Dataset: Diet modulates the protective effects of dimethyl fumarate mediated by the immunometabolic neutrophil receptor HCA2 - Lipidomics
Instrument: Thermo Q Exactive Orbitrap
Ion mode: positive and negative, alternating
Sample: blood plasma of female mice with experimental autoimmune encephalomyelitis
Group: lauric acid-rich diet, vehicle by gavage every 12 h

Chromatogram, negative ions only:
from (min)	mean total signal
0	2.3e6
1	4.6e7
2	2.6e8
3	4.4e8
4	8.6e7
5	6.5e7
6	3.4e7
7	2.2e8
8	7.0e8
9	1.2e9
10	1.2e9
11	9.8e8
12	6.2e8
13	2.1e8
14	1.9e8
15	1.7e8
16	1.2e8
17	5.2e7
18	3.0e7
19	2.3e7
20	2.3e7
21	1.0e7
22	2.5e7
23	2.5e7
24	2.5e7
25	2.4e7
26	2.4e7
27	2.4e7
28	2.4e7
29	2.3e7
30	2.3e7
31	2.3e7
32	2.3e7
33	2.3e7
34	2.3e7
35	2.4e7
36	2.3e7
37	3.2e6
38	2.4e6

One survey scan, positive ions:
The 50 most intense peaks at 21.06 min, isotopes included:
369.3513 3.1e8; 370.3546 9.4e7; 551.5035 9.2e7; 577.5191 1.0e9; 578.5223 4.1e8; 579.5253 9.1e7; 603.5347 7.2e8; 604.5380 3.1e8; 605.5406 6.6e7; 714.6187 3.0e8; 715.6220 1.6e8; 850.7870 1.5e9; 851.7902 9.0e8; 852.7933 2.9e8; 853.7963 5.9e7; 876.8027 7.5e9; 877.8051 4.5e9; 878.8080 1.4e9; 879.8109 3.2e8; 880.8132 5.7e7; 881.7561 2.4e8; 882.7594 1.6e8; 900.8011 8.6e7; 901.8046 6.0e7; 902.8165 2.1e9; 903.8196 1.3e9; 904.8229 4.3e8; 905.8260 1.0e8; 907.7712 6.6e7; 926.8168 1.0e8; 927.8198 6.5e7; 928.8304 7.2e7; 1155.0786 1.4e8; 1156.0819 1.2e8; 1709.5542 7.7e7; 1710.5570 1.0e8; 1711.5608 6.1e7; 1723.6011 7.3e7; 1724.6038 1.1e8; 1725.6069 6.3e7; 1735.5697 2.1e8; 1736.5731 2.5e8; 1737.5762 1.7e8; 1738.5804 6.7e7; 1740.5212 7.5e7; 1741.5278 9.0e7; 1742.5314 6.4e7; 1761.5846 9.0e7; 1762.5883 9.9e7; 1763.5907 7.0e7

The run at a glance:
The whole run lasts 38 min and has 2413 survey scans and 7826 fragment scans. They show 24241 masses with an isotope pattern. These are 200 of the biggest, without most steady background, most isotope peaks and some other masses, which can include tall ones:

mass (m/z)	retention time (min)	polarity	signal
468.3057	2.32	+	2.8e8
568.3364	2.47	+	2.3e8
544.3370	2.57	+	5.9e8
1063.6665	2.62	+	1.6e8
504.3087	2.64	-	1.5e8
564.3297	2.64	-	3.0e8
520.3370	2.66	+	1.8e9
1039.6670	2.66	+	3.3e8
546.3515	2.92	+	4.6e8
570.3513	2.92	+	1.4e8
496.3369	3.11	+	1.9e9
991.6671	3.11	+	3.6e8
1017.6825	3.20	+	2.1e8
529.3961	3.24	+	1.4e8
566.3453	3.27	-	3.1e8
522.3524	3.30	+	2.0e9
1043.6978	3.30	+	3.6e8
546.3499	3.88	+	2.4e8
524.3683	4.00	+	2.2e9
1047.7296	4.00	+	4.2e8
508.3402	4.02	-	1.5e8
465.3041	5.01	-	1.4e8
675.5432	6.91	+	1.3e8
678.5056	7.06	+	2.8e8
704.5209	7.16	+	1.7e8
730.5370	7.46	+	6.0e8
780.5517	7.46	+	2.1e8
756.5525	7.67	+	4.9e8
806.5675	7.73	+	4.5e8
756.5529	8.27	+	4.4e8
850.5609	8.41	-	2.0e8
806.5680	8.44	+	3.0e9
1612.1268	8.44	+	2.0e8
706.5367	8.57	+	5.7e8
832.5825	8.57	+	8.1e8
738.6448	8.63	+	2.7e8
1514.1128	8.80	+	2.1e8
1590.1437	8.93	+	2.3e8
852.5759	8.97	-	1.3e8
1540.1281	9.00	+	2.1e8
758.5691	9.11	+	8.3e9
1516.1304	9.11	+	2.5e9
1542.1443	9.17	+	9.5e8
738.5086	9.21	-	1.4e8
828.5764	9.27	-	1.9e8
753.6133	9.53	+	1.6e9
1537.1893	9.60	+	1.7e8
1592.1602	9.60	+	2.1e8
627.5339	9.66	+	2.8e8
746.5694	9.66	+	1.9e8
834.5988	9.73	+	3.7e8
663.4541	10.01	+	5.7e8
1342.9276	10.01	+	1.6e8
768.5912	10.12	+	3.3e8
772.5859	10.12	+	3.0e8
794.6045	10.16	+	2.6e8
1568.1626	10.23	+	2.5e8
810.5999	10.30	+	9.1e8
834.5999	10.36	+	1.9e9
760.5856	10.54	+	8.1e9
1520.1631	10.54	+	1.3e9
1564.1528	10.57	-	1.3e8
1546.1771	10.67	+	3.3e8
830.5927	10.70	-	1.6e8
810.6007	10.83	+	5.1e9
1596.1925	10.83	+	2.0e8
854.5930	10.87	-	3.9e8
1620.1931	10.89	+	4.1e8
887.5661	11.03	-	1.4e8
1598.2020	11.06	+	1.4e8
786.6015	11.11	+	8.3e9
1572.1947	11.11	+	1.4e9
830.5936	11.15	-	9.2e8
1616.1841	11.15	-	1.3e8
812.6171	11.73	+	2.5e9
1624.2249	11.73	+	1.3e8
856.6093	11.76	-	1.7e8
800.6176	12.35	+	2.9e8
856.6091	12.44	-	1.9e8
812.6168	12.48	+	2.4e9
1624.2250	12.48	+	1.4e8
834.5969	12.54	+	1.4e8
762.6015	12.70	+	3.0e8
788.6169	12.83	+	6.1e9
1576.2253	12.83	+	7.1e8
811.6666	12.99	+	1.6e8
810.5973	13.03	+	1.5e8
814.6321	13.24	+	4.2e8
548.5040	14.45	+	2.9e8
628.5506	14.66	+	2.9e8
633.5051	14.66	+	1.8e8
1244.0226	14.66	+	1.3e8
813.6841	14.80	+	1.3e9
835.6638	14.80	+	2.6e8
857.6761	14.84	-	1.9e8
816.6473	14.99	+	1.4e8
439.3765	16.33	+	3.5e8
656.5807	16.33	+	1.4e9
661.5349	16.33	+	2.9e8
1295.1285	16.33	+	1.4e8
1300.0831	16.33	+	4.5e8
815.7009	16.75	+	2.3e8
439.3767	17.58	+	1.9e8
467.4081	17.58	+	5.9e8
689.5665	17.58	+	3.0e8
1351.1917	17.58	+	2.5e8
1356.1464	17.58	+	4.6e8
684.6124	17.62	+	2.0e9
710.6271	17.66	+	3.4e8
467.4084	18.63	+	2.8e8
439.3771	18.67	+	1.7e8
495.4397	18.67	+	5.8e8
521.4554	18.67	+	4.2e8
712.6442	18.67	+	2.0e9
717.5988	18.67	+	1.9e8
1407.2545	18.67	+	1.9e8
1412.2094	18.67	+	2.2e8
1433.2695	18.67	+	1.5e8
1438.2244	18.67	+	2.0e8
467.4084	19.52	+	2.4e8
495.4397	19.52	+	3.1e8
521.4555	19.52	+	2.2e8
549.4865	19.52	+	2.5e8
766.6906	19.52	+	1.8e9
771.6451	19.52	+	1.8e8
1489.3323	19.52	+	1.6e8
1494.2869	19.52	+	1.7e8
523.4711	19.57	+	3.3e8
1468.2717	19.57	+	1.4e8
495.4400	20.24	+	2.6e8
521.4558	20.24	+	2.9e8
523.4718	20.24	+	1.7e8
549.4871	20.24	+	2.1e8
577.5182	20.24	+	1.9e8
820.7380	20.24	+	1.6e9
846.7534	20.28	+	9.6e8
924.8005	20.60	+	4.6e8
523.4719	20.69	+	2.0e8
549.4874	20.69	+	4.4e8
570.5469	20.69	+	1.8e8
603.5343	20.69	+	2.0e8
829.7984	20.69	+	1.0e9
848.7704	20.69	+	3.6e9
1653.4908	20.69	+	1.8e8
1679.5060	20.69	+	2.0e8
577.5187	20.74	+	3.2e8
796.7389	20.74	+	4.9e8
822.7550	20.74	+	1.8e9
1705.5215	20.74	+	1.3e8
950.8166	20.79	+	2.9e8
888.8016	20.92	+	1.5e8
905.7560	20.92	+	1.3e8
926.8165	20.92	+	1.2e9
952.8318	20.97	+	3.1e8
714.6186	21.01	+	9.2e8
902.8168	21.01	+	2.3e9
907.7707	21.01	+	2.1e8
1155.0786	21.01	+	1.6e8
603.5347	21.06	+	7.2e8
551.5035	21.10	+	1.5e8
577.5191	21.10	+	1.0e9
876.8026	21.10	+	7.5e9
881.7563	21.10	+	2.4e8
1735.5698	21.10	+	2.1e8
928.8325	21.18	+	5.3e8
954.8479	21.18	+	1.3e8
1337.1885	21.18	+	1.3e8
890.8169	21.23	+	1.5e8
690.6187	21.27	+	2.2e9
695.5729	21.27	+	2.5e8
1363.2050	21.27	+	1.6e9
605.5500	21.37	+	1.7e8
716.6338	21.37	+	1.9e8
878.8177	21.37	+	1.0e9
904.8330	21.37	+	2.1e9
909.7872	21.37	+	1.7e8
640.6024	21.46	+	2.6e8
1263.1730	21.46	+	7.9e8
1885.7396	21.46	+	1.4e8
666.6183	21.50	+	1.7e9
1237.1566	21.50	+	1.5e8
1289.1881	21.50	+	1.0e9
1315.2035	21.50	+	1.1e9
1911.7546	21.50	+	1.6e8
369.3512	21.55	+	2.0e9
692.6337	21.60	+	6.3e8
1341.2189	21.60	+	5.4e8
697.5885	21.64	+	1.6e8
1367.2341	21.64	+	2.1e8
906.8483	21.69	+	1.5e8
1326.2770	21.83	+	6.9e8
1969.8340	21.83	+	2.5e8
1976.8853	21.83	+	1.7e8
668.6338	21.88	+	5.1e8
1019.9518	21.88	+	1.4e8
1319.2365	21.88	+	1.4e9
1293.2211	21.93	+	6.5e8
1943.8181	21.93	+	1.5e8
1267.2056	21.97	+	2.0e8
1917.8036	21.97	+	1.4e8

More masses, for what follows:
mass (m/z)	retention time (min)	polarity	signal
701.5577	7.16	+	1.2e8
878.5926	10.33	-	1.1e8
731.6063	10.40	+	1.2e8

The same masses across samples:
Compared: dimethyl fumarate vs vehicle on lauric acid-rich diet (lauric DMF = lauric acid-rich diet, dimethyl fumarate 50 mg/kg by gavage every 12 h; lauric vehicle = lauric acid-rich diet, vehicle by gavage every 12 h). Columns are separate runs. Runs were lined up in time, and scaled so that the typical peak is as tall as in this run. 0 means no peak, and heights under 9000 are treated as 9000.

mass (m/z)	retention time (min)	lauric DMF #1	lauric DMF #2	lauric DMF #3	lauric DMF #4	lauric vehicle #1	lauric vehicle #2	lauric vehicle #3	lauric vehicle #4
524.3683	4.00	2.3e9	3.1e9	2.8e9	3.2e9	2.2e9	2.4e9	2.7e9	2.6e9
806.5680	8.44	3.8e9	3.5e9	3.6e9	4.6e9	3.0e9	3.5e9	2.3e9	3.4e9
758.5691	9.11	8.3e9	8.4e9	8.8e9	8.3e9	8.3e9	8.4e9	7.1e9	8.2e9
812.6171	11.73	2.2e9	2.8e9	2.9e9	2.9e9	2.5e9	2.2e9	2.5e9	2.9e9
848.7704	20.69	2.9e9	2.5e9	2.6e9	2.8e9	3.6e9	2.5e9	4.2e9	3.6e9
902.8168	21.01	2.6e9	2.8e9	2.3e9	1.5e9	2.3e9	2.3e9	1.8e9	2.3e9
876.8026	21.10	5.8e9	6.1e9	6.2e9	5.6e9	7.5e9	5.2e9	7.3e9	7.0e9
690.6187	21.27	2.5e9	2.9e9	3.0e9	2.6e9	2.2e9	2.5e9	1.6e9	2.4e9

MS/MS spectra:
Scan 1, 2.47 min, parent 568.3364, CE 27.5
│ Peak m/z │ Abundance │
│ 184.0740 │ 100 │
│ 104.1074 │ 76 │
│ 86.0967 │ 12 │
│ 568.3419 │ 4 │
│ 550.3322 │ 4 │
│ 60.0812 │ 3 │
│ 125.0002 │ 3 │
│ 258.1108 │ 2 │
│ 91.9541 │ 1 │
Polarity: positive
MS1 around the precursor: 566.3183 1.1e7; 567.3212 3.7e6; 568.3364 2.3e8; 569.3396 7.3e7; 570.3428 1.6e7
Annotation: Level 3: LPC 22:6 | C30H50NO7P | [M+H]+.
Peak formulas, by exact mass: 86.0967 = C5H12N+ | 104.1074 = C5H14NO+ | 184.0740 = C5H15NO4P+ | 550.3322 = C30H49NO6P+ (H2O lost) | 568.3419 = precursor

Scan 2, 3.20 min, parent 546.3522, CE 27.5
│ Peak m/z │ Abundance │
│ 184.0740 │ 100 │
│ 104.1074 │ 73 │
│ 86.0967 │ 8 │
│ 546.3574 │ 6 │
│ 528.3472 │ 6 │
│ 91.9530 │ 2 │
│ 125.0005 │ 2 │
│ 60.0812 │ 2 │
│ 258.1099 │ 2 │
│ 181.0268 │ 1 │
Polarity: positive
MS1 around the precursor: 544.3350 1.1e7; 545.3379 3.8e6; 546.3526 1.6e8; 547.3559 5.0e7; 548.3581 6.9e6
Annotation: Fragments are those of a lysophosphatidylcholine. Mass fits LPC 20:3, C28H52NO7P, as [M+H]+.
Peak formulas, by exact mass: 86.0967 = C5H12N+ | 104.1074 = C5H14NO+ | 184.0740 = C5H15NO4P+ | 528.3472 = C28H51NO6P+ (H2O lost) | 546.3574 = precursor

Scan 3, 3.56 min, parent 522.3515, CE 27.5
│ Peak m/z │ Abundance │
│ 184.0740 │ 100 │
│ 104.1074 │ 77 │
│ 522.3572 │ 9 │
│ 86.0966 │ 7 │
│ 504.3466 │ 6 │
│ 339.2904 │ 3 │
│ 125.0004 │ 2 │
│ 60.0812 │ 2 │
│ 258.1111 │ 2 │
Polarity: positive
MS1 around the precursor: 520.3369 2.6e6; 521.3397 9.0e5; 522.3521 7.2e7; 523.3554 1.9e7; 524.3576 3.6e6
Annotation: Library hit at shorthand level: LPC 18:1 | C26H52NO7P | [M+H]+. Double-bond position and branching are not determined.
Peak formulas, by exact mass: 60.0812 = C3H10N+ | 86.0966 = C5H12N+ | 104.1074 = C5H14NO+ | 184.0740 = C5H15NO4P+ | 339.2904 = C21H39O3+ | 504.3466 = C26H51NO6P+ (H2O lost) | 522.3572 = precursor

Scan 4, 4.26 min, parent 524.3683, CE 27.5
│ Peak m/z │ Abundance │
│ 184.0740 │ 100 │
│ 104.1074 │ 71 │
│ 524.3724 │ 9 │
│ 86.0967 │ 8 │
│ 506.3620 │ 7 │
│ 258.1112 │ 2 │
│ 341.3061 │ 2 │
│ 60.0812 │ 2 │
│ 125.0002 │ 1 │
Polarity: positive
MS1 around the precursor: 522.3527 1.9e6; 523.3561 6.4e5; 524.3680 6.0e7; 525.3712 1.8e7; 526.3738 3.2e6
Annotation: Lipid: LPC 18:0 (C26H54NO7P, [M+H]+).
Peak formulas, by exact mass: 86.0967 = C5H12N+ | 104.1074 = C5H14NO+ | 184.0740 = C5H15NO4P+ | 506.3620 = C26H53NO6P+ (H2O lost) | 524.3724 = precursor

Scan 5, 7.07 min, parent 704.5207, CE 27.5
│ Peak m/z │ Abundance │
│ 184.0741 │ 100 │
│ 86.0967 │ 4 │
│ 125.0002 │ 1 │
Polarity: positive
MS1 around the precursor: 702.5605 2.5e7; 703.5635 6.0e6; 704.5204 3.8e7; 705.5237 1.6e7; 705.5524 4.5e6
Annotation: Lipid PC 30:1 (C38H74NO8P, [M+H]+); chains and positions are not fixed.
Peak formulas, by exact mass: 184.0741 = C5H15NO4P+

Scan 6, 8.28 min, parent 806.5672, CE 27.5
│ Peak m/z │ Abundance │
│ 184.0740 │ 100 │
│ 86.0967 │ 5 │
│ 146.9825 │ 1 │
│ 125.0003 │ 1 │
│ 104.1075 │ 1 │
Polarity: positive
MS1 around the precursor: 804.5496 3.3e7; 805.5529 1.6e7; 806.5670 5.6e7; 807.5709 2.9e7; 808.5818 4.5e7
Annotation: PC 38:6, C46H80NO8P, [M+H]+; phosphatidylcholine by its class-specific fragments.
Peak formulas, by exact mass: 86.0967 = C5H12N+ | 184.0740 = C5H15NO4P+

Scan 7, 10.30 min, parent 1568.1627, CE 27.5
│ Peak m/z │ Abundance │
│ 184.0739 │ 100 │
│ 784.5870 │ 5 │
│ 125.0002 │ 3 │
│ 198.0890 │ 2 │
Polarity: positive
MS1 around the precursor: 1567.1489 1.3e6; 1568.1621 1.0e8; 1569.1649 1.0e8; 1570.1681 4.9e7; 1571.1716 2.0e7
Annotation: Probably PC 36:3, C44H82NO8P, as [2M+H]+. Another ion of the same compound would help confirm this.
Peak formulas, by exact mass: 184.0739 = C5H15NO4P+

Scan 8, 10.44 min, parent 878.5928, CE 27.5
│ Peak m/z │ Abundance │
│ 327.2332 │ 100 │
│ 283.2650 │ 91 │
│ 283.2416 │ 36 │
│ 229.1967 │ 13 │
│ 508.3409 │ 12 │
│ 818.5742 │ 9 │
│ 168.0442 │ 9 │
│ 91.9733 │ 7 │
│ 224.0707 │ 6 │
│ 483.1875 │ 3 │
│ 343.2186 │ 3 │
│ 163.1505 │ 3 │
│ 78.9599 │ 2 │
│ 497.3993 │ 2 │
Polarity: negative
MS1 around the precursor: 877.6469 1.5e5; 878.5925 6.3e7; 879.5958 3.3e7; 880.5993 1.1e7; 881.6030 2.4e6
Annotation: Fragments are those of a phosphatidylcholine. Mass fits PC 18:0_22:6, C48H84NO8P, as [M+HCOO]-.
Peak formulas, by exact mass: 168.0442 = C4H11NO4P- | 229.1967 = C17H25- | 283.2416 = C21H31- | 283.2650 = C18H35O2- | 818.5742 = C47H81NO8P- (C2H4O2 lost)

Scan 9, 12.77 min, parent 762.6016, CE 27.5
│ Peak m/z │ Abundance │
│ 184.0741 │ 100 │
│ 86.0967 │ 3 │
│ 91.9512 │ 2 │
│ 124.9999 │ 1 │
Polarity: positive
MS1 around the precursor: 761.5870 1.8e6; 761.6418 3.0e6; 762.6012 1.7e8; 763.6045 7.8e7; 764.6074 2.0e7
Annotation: Lipid PC 34:0 (C42H84NO8P, [M+H]+); chains and positions are not fixed.
Peak formulas, by exact mass: 184.0741 = C5H15NO4P+

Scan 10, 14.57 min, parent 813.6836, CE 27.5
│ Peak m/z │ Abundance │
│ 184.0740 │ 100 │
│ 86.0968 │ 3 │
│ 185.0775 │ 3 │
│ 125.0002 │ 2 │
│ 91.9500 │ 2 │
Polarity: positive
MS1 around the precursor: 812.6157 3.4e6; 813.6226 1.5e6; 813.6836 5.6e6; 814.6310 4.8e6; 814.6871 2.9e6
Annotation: [M+H]+ of SM 42:2;O2, C47H93N2O6P (rule-based lipid annotation). Only the total of carbons and double bonds is known.
Peak formulas, by exact mass: 184.0740 = C5H15NO4P+

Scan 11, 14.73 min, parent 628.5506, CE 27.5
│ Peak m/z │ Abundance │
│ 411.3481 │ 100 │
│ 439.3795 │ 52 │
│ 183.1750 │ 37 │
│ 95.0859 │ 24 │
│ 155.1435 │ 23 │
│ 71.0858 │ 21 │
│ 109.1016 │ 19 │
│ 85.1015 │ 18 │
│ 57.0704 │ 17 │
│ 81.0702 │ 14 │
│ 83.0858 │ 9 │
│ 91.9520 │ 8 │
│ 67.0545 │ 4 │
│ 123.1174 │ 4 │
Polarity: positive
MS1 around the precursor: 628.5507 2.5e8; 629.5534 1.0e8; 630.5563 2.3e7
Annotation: triacylglycerol; TG 34:0; C37H70O6; [M+NH4]+.
Peak formulas, by exact mass: 57.0704 = C4H9+ | 67.0545 = C5H7+ | 71.0858 = C5H11+ | 81.0702 = C6H9+ | 83.0858 = C6H11+ | 85.1015 = C6H13+ | 95.0859 = C7H11+ | 109.1016 = C8H13+ | 155.1435 = C10H19O+ | 183.1750 = C12H23O+ | 411.3481 = C25H47O4+ | 439.3795 = C27H51O4+

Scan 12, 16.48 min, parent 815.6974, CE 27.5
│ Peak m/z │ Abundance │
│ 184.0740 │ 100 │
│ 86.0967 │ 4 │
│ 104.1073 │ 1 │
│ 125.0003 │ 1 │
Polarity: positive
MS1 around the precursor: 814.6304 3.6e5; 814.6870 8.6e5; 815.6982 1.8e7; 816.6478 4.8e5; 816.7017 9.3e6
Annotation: Lipid SM 42:1;O2 (C47H95N2O6P, [M+H]+); chains and positions are not fixed.
Peak formulas, by exact mass: 184.0740 = C5H15NO4P+

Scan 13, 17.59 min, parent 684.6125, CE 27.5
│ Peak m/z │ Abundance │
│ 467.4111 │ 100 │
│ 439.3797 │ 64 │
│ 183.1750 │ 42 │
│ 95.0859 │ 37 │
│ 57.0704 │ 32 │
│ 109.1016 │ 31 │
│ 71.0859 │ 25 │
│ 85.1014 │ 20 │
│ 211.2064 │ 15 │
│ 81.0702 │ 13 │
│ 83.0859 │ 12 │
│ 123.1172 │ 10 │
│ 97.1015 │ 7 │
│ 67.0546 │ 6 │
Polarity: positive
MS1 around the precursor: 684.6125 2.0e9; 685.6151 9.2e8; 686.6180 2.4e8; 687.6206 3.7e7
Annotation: [M+NH4]+ of TG 38:0, C41H78O6 (rule-based lipid annotation).
Peak formulas, by exact mass: 57.0704 = C4H9+ | 67.0546 = C5H7+ | 71.0859 = C5H11+ | 81.0702 = C6H9+ | 83.0859 = C6H11+ | 85.1014 = C6H13+ | 95.0859 = C7H11+ | 97.1015 = C7H13+ | 109.1016 = C8H13+ | 123.1172 = C9H15+ | 183.1750 = C12H23O+ | 211.2064 = C14H27O+ | 439.3797 = C27H51O4+ | 467.4111 = C29H55O4+

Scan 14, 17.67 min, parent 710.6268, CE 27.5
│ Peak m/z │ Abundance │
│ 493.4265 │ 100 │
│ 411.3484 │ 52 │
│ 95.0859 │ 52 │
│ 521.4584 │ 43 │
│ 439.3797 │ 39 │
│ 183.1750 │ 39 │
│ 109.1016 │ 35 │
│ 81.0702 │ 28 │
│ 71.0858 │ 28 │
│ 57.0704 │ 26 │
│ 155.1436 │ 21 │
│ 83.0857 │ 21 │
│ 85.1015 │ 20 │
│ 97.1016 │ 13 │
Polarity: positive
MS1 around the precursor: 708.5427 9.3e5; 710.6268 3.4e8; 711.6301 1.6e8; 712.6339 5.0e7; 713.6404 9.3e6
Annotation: Level 3: TG 40:1 | C43H80O6 | [M+NH4]+. Only the total of carbons and double bonds is known.
Peak formulas, by exact mass: 57.0704 = C4H9+ | 71.0858 = C5H11+ | 81.0702 = C6H9+ | 83.0857 = C6H11+ | 85.1015 = C6H13+ | 95.0859 = C7H11+ | 97.1016 = C7H13+ | 109.1016 = C8H13+ | 155.1436 = C10H19O+ | 183.1750 = C12H23O+ | 411.3484 = C25H47O4+ | 439.3797 = C27H51O4+ | 493.4265 = C31H57O4+ | 521.4584 = C33H61O4+

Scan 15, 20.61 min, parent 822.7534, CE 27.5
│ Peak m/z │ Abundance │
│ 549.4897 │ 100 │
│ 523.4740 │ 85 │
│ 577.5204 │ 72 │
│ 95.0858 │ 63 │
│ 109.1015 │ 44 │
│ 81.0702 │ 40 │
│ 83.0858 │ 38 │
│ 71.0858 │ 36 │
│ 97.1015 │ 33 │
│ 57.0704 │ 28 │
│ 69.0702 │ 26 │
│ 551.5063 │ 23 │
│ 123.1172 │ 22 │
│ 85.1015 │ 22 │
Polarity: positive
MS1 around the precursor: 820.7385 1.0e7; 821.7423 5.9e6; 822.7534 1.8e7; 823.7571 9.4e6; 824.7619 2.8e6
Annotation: Level 3: TG 48:1 | C51H96O6 | [M+NH4]+.
Peak formulas, by exact mass: 57.0704 = C4H9+ | 69.0702 = C5H9+ | 71.0858 = C5H11+ | 81.0702 = C6H9+ | 83.0858 = C6H11+ | 85.1015 = C6H13+ | 95.0858 = C7H11+ | 97.1015 = C7H13+ | 109.1015 = C8H13+ | 123.1172 = C9H15+ | 523.4740 = C33H63O4+ | 549.4897 = C35H65O4+ | 551.5063 = C35H67O4+ | 577.5204 = C37H69O4+

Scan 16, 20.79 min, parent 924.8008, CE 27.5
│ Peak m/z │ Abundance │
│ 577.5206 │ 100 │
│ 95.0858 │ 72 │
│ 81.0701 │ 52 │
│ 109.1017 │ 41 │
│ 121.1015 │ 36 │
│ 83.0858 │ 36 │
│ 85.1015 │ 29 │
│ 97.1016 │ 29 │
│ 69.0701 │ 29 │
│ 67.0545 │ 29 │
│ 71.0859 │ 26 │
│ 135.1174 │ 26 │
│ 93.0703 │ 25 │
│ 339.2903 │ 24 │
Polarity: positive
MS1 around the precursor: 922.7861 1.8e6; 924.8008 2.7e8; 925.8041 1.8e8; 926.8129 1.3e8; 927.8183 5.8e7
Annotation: Level 3: TG 56:6 | C59H102O6 | [M+NH4]+.
Peak formulas, by exact mass: 67.0545 = C5H7+ | 69.0701 = C5H9+ | 71.0859 = C5H11+ | 81.0701 = C6H9+ | 83.0858 = C6H11+ | 85.1015 = C6H13+ | 93.0703 = C7H9+ | 95.0858 = C7H11+ | 97.1016 = C7H13+ | 109.1017 = C8H13+ | 121.1015 = C9H13+ | 135.1174 = C10H15+ | 339.2903 = C21H39O3+ | 577.5206 = C37H69O4+

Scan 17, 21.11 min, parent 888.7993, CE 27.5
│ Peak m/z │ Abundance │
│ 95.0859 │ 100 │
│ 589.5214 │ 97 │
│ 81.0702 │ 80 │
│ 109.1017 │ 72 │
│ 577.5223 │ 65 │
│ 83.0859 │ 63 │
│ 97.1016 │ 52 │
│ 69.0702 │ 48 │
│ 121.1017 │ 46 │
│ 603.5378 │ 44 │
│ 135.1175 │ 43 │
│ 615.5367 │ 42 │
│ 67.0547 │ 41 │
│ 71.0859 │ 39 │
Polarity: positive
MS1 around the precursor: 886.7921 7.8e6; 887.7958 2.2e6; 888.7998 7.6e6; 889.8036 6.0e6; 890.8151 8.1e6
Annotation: triacylglycerol; TG 53:3; C56H102O6; [M+NH4]+.
Peak formulas, by exact mass: 67.0547 = C5H7+ | 69.0702 = C5H9+ | 71.0859 = C5H11+ | 81.0702 = C6H9+ | 83.0859 = C6H11+ | 95.0859 = C7H11+ | 97.1016 = C7H13+ | 109.1017 = C8H13+ | 121.1017 = C9H13+ | 135.1175 = C10H15+ | 577.5223 = C37H69O4+ | 589.5214 = C38H69O4+ | 603.5378 = C39H71O4+ | 615.5367 = C40H71O4+

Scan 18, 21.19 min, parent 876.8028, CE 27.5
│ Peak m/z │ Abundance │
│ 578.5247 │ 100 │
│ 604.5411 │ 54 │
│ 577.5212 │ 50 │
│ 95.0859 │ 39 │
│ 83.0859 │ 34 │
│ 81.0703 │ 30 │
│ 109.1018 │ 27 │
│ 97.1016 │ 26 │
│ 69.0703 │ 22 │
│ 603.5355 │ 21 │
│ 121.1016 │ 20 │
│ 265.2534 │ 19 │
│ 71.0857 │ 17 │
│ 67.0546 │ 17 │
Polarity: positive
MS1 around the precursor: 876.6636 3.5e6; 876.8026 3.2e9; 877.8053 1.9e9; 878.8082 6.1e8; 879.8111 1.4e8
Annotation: [M+NH4]+ of TG 52:2, C55H102O6 (rule-based lipid annotation).
Peak formulas, by exact mass: 67.0546 = C5H7+ | 69.0703 = C5H9+ | 71.0857 = C5H11+ | 81.0703 = C6H9+ | 83.0859 = C6H11+ | 95.0859 = C7H11+ | 97.1016 = C7H13+ | 109.1018 = C8H13+ | 121.1016 = C9H13+ | 265.2534 = C18H33O+ | 577.5212 = C37H69O4+ | 603.5355 = C39H71O4+

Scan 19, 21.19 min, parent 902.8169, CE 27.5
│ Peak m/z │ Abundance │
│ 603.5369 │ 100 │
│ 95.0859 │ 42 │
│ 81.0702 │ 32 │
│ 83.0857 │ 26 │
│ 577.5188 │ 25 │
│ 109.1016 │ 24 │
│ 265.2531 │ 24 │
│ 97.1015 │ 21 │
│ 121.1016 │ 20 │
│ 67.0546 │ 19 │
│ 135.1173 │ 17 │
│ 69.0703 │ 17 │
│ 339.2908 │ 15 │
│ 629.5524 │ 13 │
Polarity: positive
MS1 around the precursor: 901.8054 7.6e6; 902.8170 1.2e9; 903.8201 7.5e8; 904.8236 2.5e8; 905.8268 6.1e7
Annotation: triacylglycerol; TG 54:3; C57H104O6; [M+NH4]+. Sum composition; the individual chains are not resolved.
Peak formulas, by exact mass: 67.0546 = C5H7+ | 69.0703 = C5H9+ | 81.0702 = C6H9+ | 83.0857 = C6H11+ | 95.0859 = C7H11+ | 97.1015 = C7H13+ | 109.1016 = C8H13+ | 121.1016 = C9H13+ | 135.1173 = C10H15+ | 265.2531 = C18H33O+ | 339.2908 = C21H39O3+ | 577.5188 = C37H69O4+ | 603.5369 = C39H71O4+ | 629.5524 = C41H73O4+

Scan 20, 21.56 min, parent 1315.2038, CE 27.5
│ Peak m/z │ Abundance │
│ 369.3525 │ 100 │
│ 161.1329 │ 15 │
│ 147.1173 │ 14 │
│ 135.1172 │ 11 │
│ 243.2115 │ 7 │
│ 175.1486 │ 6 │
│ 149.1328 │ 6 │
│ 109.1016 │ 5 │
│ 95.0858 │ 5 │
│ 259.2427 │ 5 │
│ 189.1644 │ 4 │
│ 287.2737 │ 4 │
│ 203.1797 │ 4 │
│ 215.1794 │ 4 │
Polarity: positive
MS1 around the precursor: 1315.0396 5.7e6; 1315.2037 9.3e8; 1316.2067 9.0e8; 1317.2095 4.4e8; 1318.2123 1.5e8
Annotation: Lipid CE 18:2 (C45H76O2, [2M+NH4]+); chains and positions are not fixed. Another ion of the same compound would help confirm this.
Peak formulas, by exact mass: 95.0858 = C7H11+ | 109.1016 = C8H13+ | 135.1172 = C10H15+ | 147.1173 = C11H15+ | 149.1328 = C11H17+ | 161.1329 = C12H17+ | 175.1486 = C13H19+ | 189.1644 = C14H21+ | 203.1797 = C15H23+ | 215.1794 = C16H23+ | 243.2115 = C18H27+ | 259.2427 = C19H31+ | 287.2737 = C21H35+ | 369.3525 = C27H45+

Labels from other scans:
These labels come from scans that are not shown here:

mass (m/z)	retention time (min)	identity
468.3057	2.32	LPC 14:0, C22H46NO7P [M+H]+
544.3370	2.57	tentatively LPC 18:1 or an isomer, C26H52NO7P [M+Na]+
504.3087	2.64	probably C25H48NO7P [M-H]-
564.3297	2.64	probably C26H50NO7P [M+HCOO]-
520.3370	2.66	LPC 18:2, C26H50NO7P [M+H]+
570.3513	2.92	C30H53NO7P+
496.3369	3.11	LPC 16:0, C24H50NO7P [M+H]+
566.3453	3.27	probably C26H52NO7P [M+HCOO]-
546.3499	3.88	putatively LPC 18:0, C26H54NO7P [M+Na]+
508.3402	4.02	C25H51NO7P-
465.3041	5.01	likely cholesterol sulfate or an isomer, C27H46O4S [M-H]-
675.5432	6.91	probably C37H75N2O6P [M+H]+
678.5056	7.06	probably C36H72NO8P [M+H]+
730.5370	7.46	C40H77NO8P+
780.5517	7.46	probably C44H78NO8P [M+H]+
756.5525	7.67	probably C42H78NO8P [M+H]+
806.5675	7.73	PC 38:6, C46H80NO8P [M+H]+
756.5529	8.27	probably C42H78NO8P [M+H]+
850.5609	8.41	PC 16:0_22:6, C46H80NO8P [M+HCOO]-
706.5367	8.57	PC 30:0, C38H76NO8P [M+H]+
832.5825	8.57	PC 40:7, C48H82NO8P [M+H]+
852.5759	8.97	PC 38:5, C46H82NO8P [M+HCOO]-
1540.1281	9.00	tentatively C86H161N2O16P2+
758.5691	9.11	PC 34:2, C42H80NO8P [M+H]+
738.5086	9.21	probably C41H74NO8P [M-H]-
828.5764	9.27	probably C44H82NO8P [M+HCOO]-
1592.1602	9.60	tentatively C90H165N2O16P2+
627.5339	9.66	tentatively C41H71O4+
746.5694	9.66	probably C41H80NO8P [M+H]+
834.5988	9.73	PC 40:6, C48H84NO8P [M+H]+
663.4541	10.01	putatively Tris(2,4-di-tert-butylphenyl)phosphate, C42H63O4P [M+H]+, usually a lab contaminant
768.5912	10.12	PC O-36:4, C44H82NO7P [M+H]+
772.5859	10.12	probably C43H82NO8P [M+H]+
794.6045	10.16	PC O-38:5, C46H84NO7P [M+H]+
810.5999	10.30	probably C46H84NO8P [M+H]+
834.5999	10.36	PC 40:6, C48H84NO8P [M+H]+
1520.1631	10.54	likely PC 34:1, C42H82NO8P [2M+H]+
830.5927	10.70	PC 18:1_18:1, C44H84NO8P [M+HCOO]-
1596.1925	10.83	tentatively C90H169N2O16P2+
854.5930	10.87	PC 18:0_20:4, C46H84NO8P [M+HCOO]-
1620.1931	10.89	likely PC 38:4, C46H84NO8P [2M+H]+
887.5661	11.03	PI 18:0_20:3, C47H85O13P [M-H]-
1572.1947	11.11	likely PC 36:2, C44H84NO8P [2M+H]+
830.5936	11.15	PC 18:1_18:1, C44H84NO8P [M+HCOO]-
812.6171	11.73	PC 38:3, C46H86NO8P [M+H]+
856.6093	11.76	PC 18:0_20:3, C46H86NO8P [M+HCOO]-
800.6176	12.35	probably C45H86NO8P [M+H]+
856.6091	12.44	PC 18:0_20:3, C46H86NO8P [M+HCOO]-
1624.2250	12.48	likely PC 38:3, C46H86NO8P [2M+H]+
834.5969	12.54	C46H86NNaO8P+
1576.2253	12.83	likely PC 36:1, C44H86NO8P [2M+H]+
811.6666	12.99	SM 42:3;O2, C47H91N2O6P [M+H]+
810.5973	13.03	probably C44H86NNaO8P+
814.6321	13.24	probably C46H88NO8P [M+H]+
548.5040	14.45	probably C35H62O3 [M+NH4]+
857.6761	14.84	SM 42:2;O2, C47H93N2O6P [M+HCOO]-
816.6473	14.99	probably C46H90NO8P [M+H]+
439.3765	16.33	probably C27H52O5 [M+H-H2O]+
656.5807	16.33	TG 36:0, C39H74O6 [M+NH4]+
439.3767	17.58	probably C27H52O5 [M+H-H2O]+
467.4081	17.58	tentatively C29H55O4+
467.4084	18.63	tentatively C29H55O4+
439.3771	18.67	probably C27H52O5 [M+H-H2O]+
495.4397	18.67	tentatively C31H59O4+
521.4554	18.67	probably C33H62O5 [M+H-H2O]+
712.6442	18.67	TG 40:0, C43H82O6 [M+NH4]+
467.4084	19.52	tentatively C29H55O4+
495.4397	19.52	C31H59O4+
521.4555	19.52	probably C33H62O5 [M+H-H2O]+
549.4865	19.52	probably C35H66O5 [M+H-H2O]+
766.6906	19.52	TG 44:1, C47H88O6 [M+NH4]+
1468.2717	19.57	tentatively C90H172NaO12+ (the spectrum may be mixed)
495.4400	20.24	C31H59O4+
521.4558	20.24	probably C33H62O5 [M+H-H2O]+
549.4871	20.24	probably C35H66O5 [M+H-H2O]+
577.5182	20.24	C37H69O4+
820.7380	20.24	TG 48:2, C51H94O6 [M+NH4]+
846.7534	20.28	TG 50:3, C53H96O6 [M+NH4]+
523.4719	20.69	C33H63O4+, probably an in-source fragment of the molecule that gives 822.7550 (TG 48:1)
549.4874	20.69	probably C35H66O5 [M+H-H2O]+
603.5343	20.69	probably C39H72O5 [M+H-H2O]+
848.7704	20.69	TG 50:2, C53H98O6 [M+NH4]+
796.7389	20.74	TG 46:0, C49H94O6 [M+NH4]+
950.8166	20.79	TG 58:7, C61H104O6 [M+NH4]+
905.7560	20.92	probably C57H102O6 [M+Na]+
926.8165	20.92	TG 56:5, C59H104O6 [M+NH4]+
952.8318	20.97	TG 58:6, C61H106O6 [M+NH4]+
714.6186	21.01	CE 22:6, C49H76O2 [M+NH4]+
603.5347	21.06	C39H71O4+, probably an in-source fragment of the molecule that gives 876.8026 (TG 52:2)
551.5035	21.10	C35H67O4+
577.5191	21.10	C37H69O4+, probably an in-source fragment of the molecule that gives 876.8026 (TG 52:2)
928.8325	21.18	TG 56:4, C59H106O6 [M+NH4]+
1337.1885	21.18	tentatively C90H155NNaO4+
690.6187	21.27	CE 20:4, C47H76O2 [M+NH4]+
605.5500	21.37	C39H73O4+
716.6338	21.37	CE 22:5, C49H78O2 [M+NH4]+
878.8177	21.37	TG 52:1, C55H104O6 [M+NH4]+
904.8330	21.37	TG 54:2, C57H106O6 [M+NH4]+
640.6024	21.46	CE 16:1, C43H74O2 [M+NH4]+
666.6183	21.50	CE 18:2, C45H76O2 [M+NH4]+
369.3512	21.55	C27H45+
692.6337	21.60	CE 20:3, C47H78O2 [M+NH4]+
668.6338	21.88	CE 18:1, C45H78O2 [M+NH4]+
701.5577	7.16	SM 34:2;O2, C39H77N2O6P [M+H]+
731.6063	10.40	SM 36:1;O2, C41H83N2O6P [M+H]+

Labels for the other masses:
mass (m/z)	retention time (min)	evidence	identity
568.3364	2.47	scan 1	LPC 22:6, C30H50NO7P [M+H]+
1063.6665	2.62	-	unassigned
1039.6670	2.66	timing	probably [2M+H]+ of the molecule that gives 520.3370 (LPC 18:2)
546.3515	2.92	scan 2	LPC 20:3, C28H52NO7P [M+H]+
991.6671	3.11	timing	probably [2M+H]+ of the molecule that gives 496.3369 (LPC 16:0)
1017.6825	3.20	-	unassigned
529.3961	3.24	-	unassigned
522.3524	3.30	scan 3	putatively LPC 18:1, C26H52NO7P [M+H]+
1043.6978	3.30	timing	probably [2M+H]+ of the molecule that gives 522.3524 (putatively LPC 18:1)
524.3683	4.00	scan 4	LPC 18:0, C26H54NO7P [M+H]+
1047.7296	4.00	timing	probably [2M+H]+ of the molecule that gives 524.3683 (LPC 18:0)
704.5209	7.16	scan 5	PC 30:1, C38H74NO8P [M+H]+
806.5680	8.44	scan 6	PC 38:6, C46H80NO8P [M+H]+
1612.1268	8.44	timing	probably [2M+H]+ of the molecule that gives 806.5680 (PC 38:6)
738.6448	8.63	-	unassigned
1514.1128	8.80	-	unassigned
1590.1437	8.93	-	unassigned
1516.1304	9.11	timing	probably [2M+H]+ of the molecule that gives 758.5691 (PC 34:2)
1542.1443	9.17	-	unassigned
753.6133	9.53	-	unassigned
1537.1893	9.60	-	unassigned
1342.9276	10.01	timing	probably [2M+NH4]+ of the molecule that gives 663.4541 (putatively Tris(2,4-di-tert-butylphenyl)phosphate), usually a lab contaminant
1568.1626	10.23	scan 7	likely PC 36:3, C44H82NO8P [2M+H]+
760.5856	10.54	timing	probably [M+H]+ of the molecule that gives 1520.1631 (likely PC 34:1)
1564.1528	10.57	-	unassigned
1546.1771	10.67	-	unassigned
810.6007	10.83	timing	probably [M+H]+ of the molecule that gives 1620.1931 (likely PC 38:4)
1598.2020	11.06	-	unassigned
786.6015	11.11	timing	probably [M+H]+ of the molecule that gives 1572.1947 (likely PC 36:2)
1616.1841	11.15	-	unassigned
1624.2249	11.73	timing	probably [2M+H]+ of the molecule that gives 812.6171 (PC 38:3)
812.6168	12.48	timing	probably [M+H]+ of the molecule that gives 1624.2250 (likely PC 38:3)
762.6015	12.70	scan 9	PC 34:0, C42H84NO8P [M+H]+
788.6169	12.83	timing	probably [M+H]+ of the molecule that gives 1576.2253 (likely PC 36:1)
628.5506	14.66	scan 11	TG 34:0, C37H70O6 [M+NH4]+
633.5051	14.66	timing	probably [M+Na]+ of the molecule that gives 628.5506 (TG 34:0)
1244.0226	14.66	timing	probably [2M+Na]+ of the molecule that gives 628.5506 (TG 34:0)
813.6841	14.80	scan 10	SM 42:2;O2, C47H93N2O6P [M+H]+
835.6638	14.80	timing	probably [M+Na]+ of the molecule that gives 813.6841 (SM 42:2;O2)
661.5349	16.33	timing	probably [M+Na]+ of the molecule that gives 656.5807 (TG 36:0)
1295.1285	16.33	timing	probably [2M+NH4]+ of the molecule that gives 656.5807 (TG 36:0)
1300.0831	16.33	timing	probably [2M+Na]+ of the molecule that gives 656.5807 (TG 36:0)
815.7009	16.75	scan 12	SM 42:1;O2, C47H95N2O6P [M+H]+
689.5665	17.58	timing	probably [M+Na]+ of the molecule that gives 684.6124 (TG 38:0)
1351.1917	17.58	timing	probably [2M+NH4]+ of the molecule that gives 684.6124 (TG 38:0)
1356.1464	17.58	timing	probably [2M+Na]+ of the molecule that gives 684.6124 (TG 38:0)
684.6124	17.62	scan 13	TG 38:0, C41H78O6 [M+NH4]+
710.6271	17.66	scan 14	TG 40:1, C43H80O6 [M+NH4]+
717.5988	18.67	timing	probably [M+Na]+ of the molecule that gives 712.6442 (TG 40:0)
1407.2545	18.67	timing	probably [2M+NH4]+ of the molecule that gives 712.6442 (TG 40:0)
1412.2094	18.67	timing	probably [2M+Na]+ of the molecule that gives 712.6442 (TG 40:0)
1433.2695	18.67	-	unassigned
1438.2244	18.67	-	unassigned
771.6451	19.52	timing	probably [M+Na]+ of the molecule that gives 766.6906 (TG 44:1)
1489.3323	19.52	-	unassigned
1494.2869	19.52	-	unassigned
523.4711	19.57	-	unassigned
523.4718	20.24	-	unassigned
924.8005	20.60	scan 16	TG 56:6, C59H102O6 [M+NH4]+
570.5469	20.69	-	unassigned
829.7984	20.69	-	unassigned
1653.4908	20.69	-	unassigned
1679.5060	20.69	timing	probably [2M+NH4]+ of the molecule that gives 848.7704 (TG 50:2)
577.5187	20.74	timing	probably an in-source fragment of the molecule that gives 822.7550 (TG 48:1)
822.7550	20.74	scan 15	TG 48:1, C51H96O6 [M+NH4]+
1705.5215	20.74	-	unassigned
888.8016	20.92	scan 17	TG 53:3, C56H102O6 [M+NH4]+
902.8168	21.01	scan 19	TG 54:3, C57H104O6 [M+NH4]+
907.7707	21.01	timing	probably [M+Na]+ of the molecule that gives 902.8168 (TG 54:3)
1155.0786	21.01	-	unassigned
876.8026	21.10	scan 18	TG 52:2, C55H102O6 [M+NH4]+
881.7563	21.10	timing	probably [M+Na]+ of the molecule that gives 876.8026 (TG 52:2)
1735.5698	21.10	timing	probably [2M+NH4]+ of the molecule that gives 876.8026 (TG 52:2)
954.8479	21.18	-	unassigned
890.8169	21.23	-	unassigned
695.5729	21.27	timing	probably [M+Na]+ of the molecule that gives 690.6187 (CE 20:4)
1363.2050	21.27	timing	probably [2M+NH4]+ of the molecule that gives 690.6187 (CE 20:4)
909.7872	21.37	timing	probably [M+Na]+ of the molecule that gives 904.8330 (TG 54:2)
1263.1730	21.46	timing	probably [2M+NH4]+ of the molecule that gives 640.6024 (CE 16:1)
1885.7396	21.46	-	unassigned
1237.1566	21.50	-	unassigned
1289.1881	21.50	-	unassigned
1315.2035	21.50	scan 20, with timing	probably [2M+NH4]+ of the molecule that gives 666.6183 (CE 18:2)
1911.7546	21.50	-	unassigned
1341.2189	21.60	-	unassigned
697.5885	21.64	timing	probably [M+Na]+ of the molecule that gives 692.6337 (CE 20:3)
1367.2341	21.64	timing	probably [2M+NH4]+ of the molecule that gives 692.6337 (CE 20:3)
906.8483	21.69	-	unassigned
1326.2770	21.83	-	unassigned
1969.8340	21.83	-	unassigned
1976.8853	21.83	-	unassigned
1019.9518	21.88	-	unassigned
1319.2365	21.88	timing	probably [2M+NH4]+ of the molecule that gives 668.6338 (CE 18:1)
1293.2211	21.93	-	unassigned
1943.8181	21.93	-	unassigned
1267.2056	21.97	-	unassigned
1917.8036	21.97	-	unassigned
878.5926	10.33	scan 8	PC 18:0_22:6, C48H84NO8P [M+HCOO]-

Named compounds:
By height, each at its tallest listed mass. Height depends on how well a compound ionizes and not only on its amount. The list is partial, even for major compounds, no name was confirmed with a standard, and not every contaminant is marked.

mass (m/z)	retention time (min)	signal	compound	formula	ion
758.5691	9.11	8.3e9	PC 34:2	C42H80NO8P	[M+H]+
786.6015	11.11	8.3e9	likely PC 36:2	C44H84NO8P	probably [M+H]+
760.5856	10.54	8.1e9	likely PC 34:1	C42H82NO8P	probably [M+H]+
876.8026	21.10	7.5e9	TG 52:2	C55H102O6	[M+NH4]+
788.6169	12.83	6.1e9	likely PC 36:1	C44H86NO8P	probably [M+H]+
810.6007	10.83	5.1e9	likely PC 38:4	C46H84NO8P	probably [M+H]+
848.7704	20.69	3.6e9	TG 50:2	C53H98O6	[M+NH4]+
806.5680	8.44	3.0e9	PC 38:6	C46H80NO8P	[M+H]+
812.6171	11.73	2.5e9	PC 38:3	C46H86NO8P	[M+H]+
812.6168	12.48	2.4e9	likely PC 38:3	C46H86NO8P	probably [M+H]+
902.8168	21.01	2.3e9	TG 54:3	C57H104O6	[M+NH4]+
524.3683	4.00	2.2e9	LPC 18:0	C26H54NO7P	[M+H]+
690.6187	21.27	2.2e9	CE 20:4	C47H76O2	[M+NH4]+
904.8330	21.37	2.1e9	TG 54:2	C57H106O6	[M+NH4]+
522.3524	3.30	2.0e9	putatively LPC 18:1	C26H52NO7P	[M+H]+
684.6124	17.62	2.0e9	TG 38:0	C41H78O6	[M+NH4]+
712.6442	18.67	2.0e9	TG 40:0	C43H82O6	[M+NH4]+
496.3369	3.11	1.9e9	LPC 16:0	C24H50NO7P	[M+H]+
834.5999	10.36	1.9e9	PC 40:6	C48H84NO8P	[M+H]+
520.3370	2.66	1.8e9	LPC 18:2	C26H50NO7P	[M+H]+
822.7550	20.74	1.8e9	TG 48:1	C51H96O6	[M+NH4]+
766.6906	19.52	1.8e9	TG 44:1	C47H88O6	[M+NH4]+
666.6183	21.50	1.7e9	CE 18:2	C45H76O2	[M+NH4]+
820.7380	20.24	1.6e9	TG 48:2	C51H94O6	[M+NH4]+
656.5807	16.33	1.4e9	TG 36:0	C39H74O6	[M+NH4]+
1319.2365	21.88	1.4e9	CE 18:1	C45H78O2	probably [2M+NH4]+
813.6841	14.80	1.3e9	SM 42:2;O2	C47H93N2O6P	[M+H]+
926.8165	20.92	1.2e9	TG 56:5	C59H104O6	[M+NH4]+
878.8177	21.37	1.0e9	TG 52:1	C55H104O6	[M+NH4]+
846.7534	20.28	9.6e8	TG 50:3	C53H96O6	[M+NH4]+
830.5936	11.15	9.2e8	PC 18:1_18:1	C44H84NO8P	[M+HCOO]-
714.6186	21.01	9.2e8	CE 22:6	C49H76O2	[M+NH4]+
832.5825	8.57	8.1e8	PC 40:7	C48H82NO8P	[M+H]+
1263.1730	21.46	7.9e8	CE 16:1	C43H74O2	probably [2M+NH4]+
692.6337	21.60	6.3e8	CE 20:3	C47H78O2	[M+NH4]+
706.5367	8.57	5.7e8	PC 30:0	C38H76NO8P	[M+H]+
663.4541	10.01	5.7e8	putatively Tris(2,4-di-tert-butylphenyl)phosphate, usually a lab contaminant	C42H63O4P	[M+H]+
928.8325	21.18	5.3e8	TG 56:4	C59H106O6	[M+NH4]+
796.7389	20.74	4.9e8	TG 46:0	C49H94O6	[M+NH4]+
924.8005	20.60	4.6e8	TG 56:6	C59H102O6	[M+NH4]+
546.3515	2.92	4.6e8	LPC 20:3	C28H52NO7P	[M+H]+
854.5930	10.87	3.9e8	PC 18:0_20:4	C46H84NO8P	[M+HCOO]-
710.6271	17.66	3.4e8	TG 40:1	C43H80O6	[M+NH4]+
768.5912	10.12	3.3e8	PC O-36:4	C44H82NO7P	[M+H]+
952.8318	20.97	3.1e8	TG 58:6	C61H106O6	[M+NH4]+
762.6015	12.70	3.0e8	PC 34:0	C42H84NO8P	[M+H]+
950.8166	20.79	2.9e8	TG 58:7	C61H104O6	[M+NH4]+
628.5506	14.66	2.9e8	TG 34:0	C37H70O6	[M+NH4]+
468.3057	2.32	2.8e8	LPC 14:0	C22H46NO7P	[M+H]+
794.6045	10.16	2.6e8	PC O-38:5	C46H84NO7P	[M+H]+
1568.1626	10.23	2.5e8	likely PC 36:3	C44H82NO8P	[2M+H]+
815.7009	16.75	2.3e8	SM 42:1;O2	C47H95N2O6P	[M+H]+
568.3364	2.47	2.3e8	LPC 22:6	C30H50NO7P	[M+H]+
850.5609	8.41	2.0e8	PC 16:0_22:6	C46H80NO8P	[M+HCOO]-
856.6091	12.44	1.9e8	PC 18:0_20:3	C46H86NO8P	[M+HCOO]-
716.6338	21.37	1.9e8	CE 22:5	C49H78O2	[M+NH4]+
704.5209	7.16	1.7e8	PC 30:1	C38H74NO8P	[M+H]+
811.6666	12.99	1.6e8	SM 42:3;O2	C47H91N2O6P	[M+H]+
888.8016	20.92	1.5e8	TG 53:3	C56H102O6	[M+NH4]+
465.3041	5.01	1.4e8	likely cholesterol sulfate or an isomer	C27H46O4S	[M-H]-
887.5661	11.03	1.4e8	PI 18:0_20:3	C47H85O13P	[M-H]-
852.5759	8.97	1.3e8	PC 38:5	C46H82NO8P	[M+HCOO]-
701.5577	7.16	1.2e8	SM 34:2;O2	C39H77N2O6P	[M+H]+
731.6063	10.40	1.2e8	SM 36:1;O2	C41H83N2O6P	[M+H]+
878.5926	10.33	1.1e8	PC 18:0_22:6	C48H84NO8P	[M+HCOO]-

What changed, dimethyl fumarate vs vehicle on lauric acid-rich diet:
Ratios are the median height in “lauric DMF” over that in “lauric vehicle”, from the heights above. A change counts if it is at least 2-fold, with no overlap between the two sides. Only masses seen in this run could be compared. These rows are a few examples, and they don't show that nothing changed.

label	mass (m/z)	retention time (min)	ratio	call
CE 20:4, C47H76O2 [M+NH4]+	690.6187	21.27	1.2	no clear change
LPC 18:0, C26H54NO7P [M+H]+	524.3683	4.00	1.2	no clear change
PC 38:6, C46H80NO8P [M+H]+	806.5680	8.44	1.2	no clear change
PC 38:3, C46H86NO8P [M+H]+	812.6171	11.73	1.1	no clear change
TG 54:3, C57H104O6 [M+NH4]+	902.8168	21.01	1.1	no clear change
PC 34:2, C42H80NO8P [M+H]+	758.5691	9.11	1	no clear change
TG 52:2, C55H102O6 [M+NH4]+	876.8026	21.10	0.83	no clear change
TG 50:2, C53H98O6 [M+NH4]+	848.7704	20.69	0.75	no clear change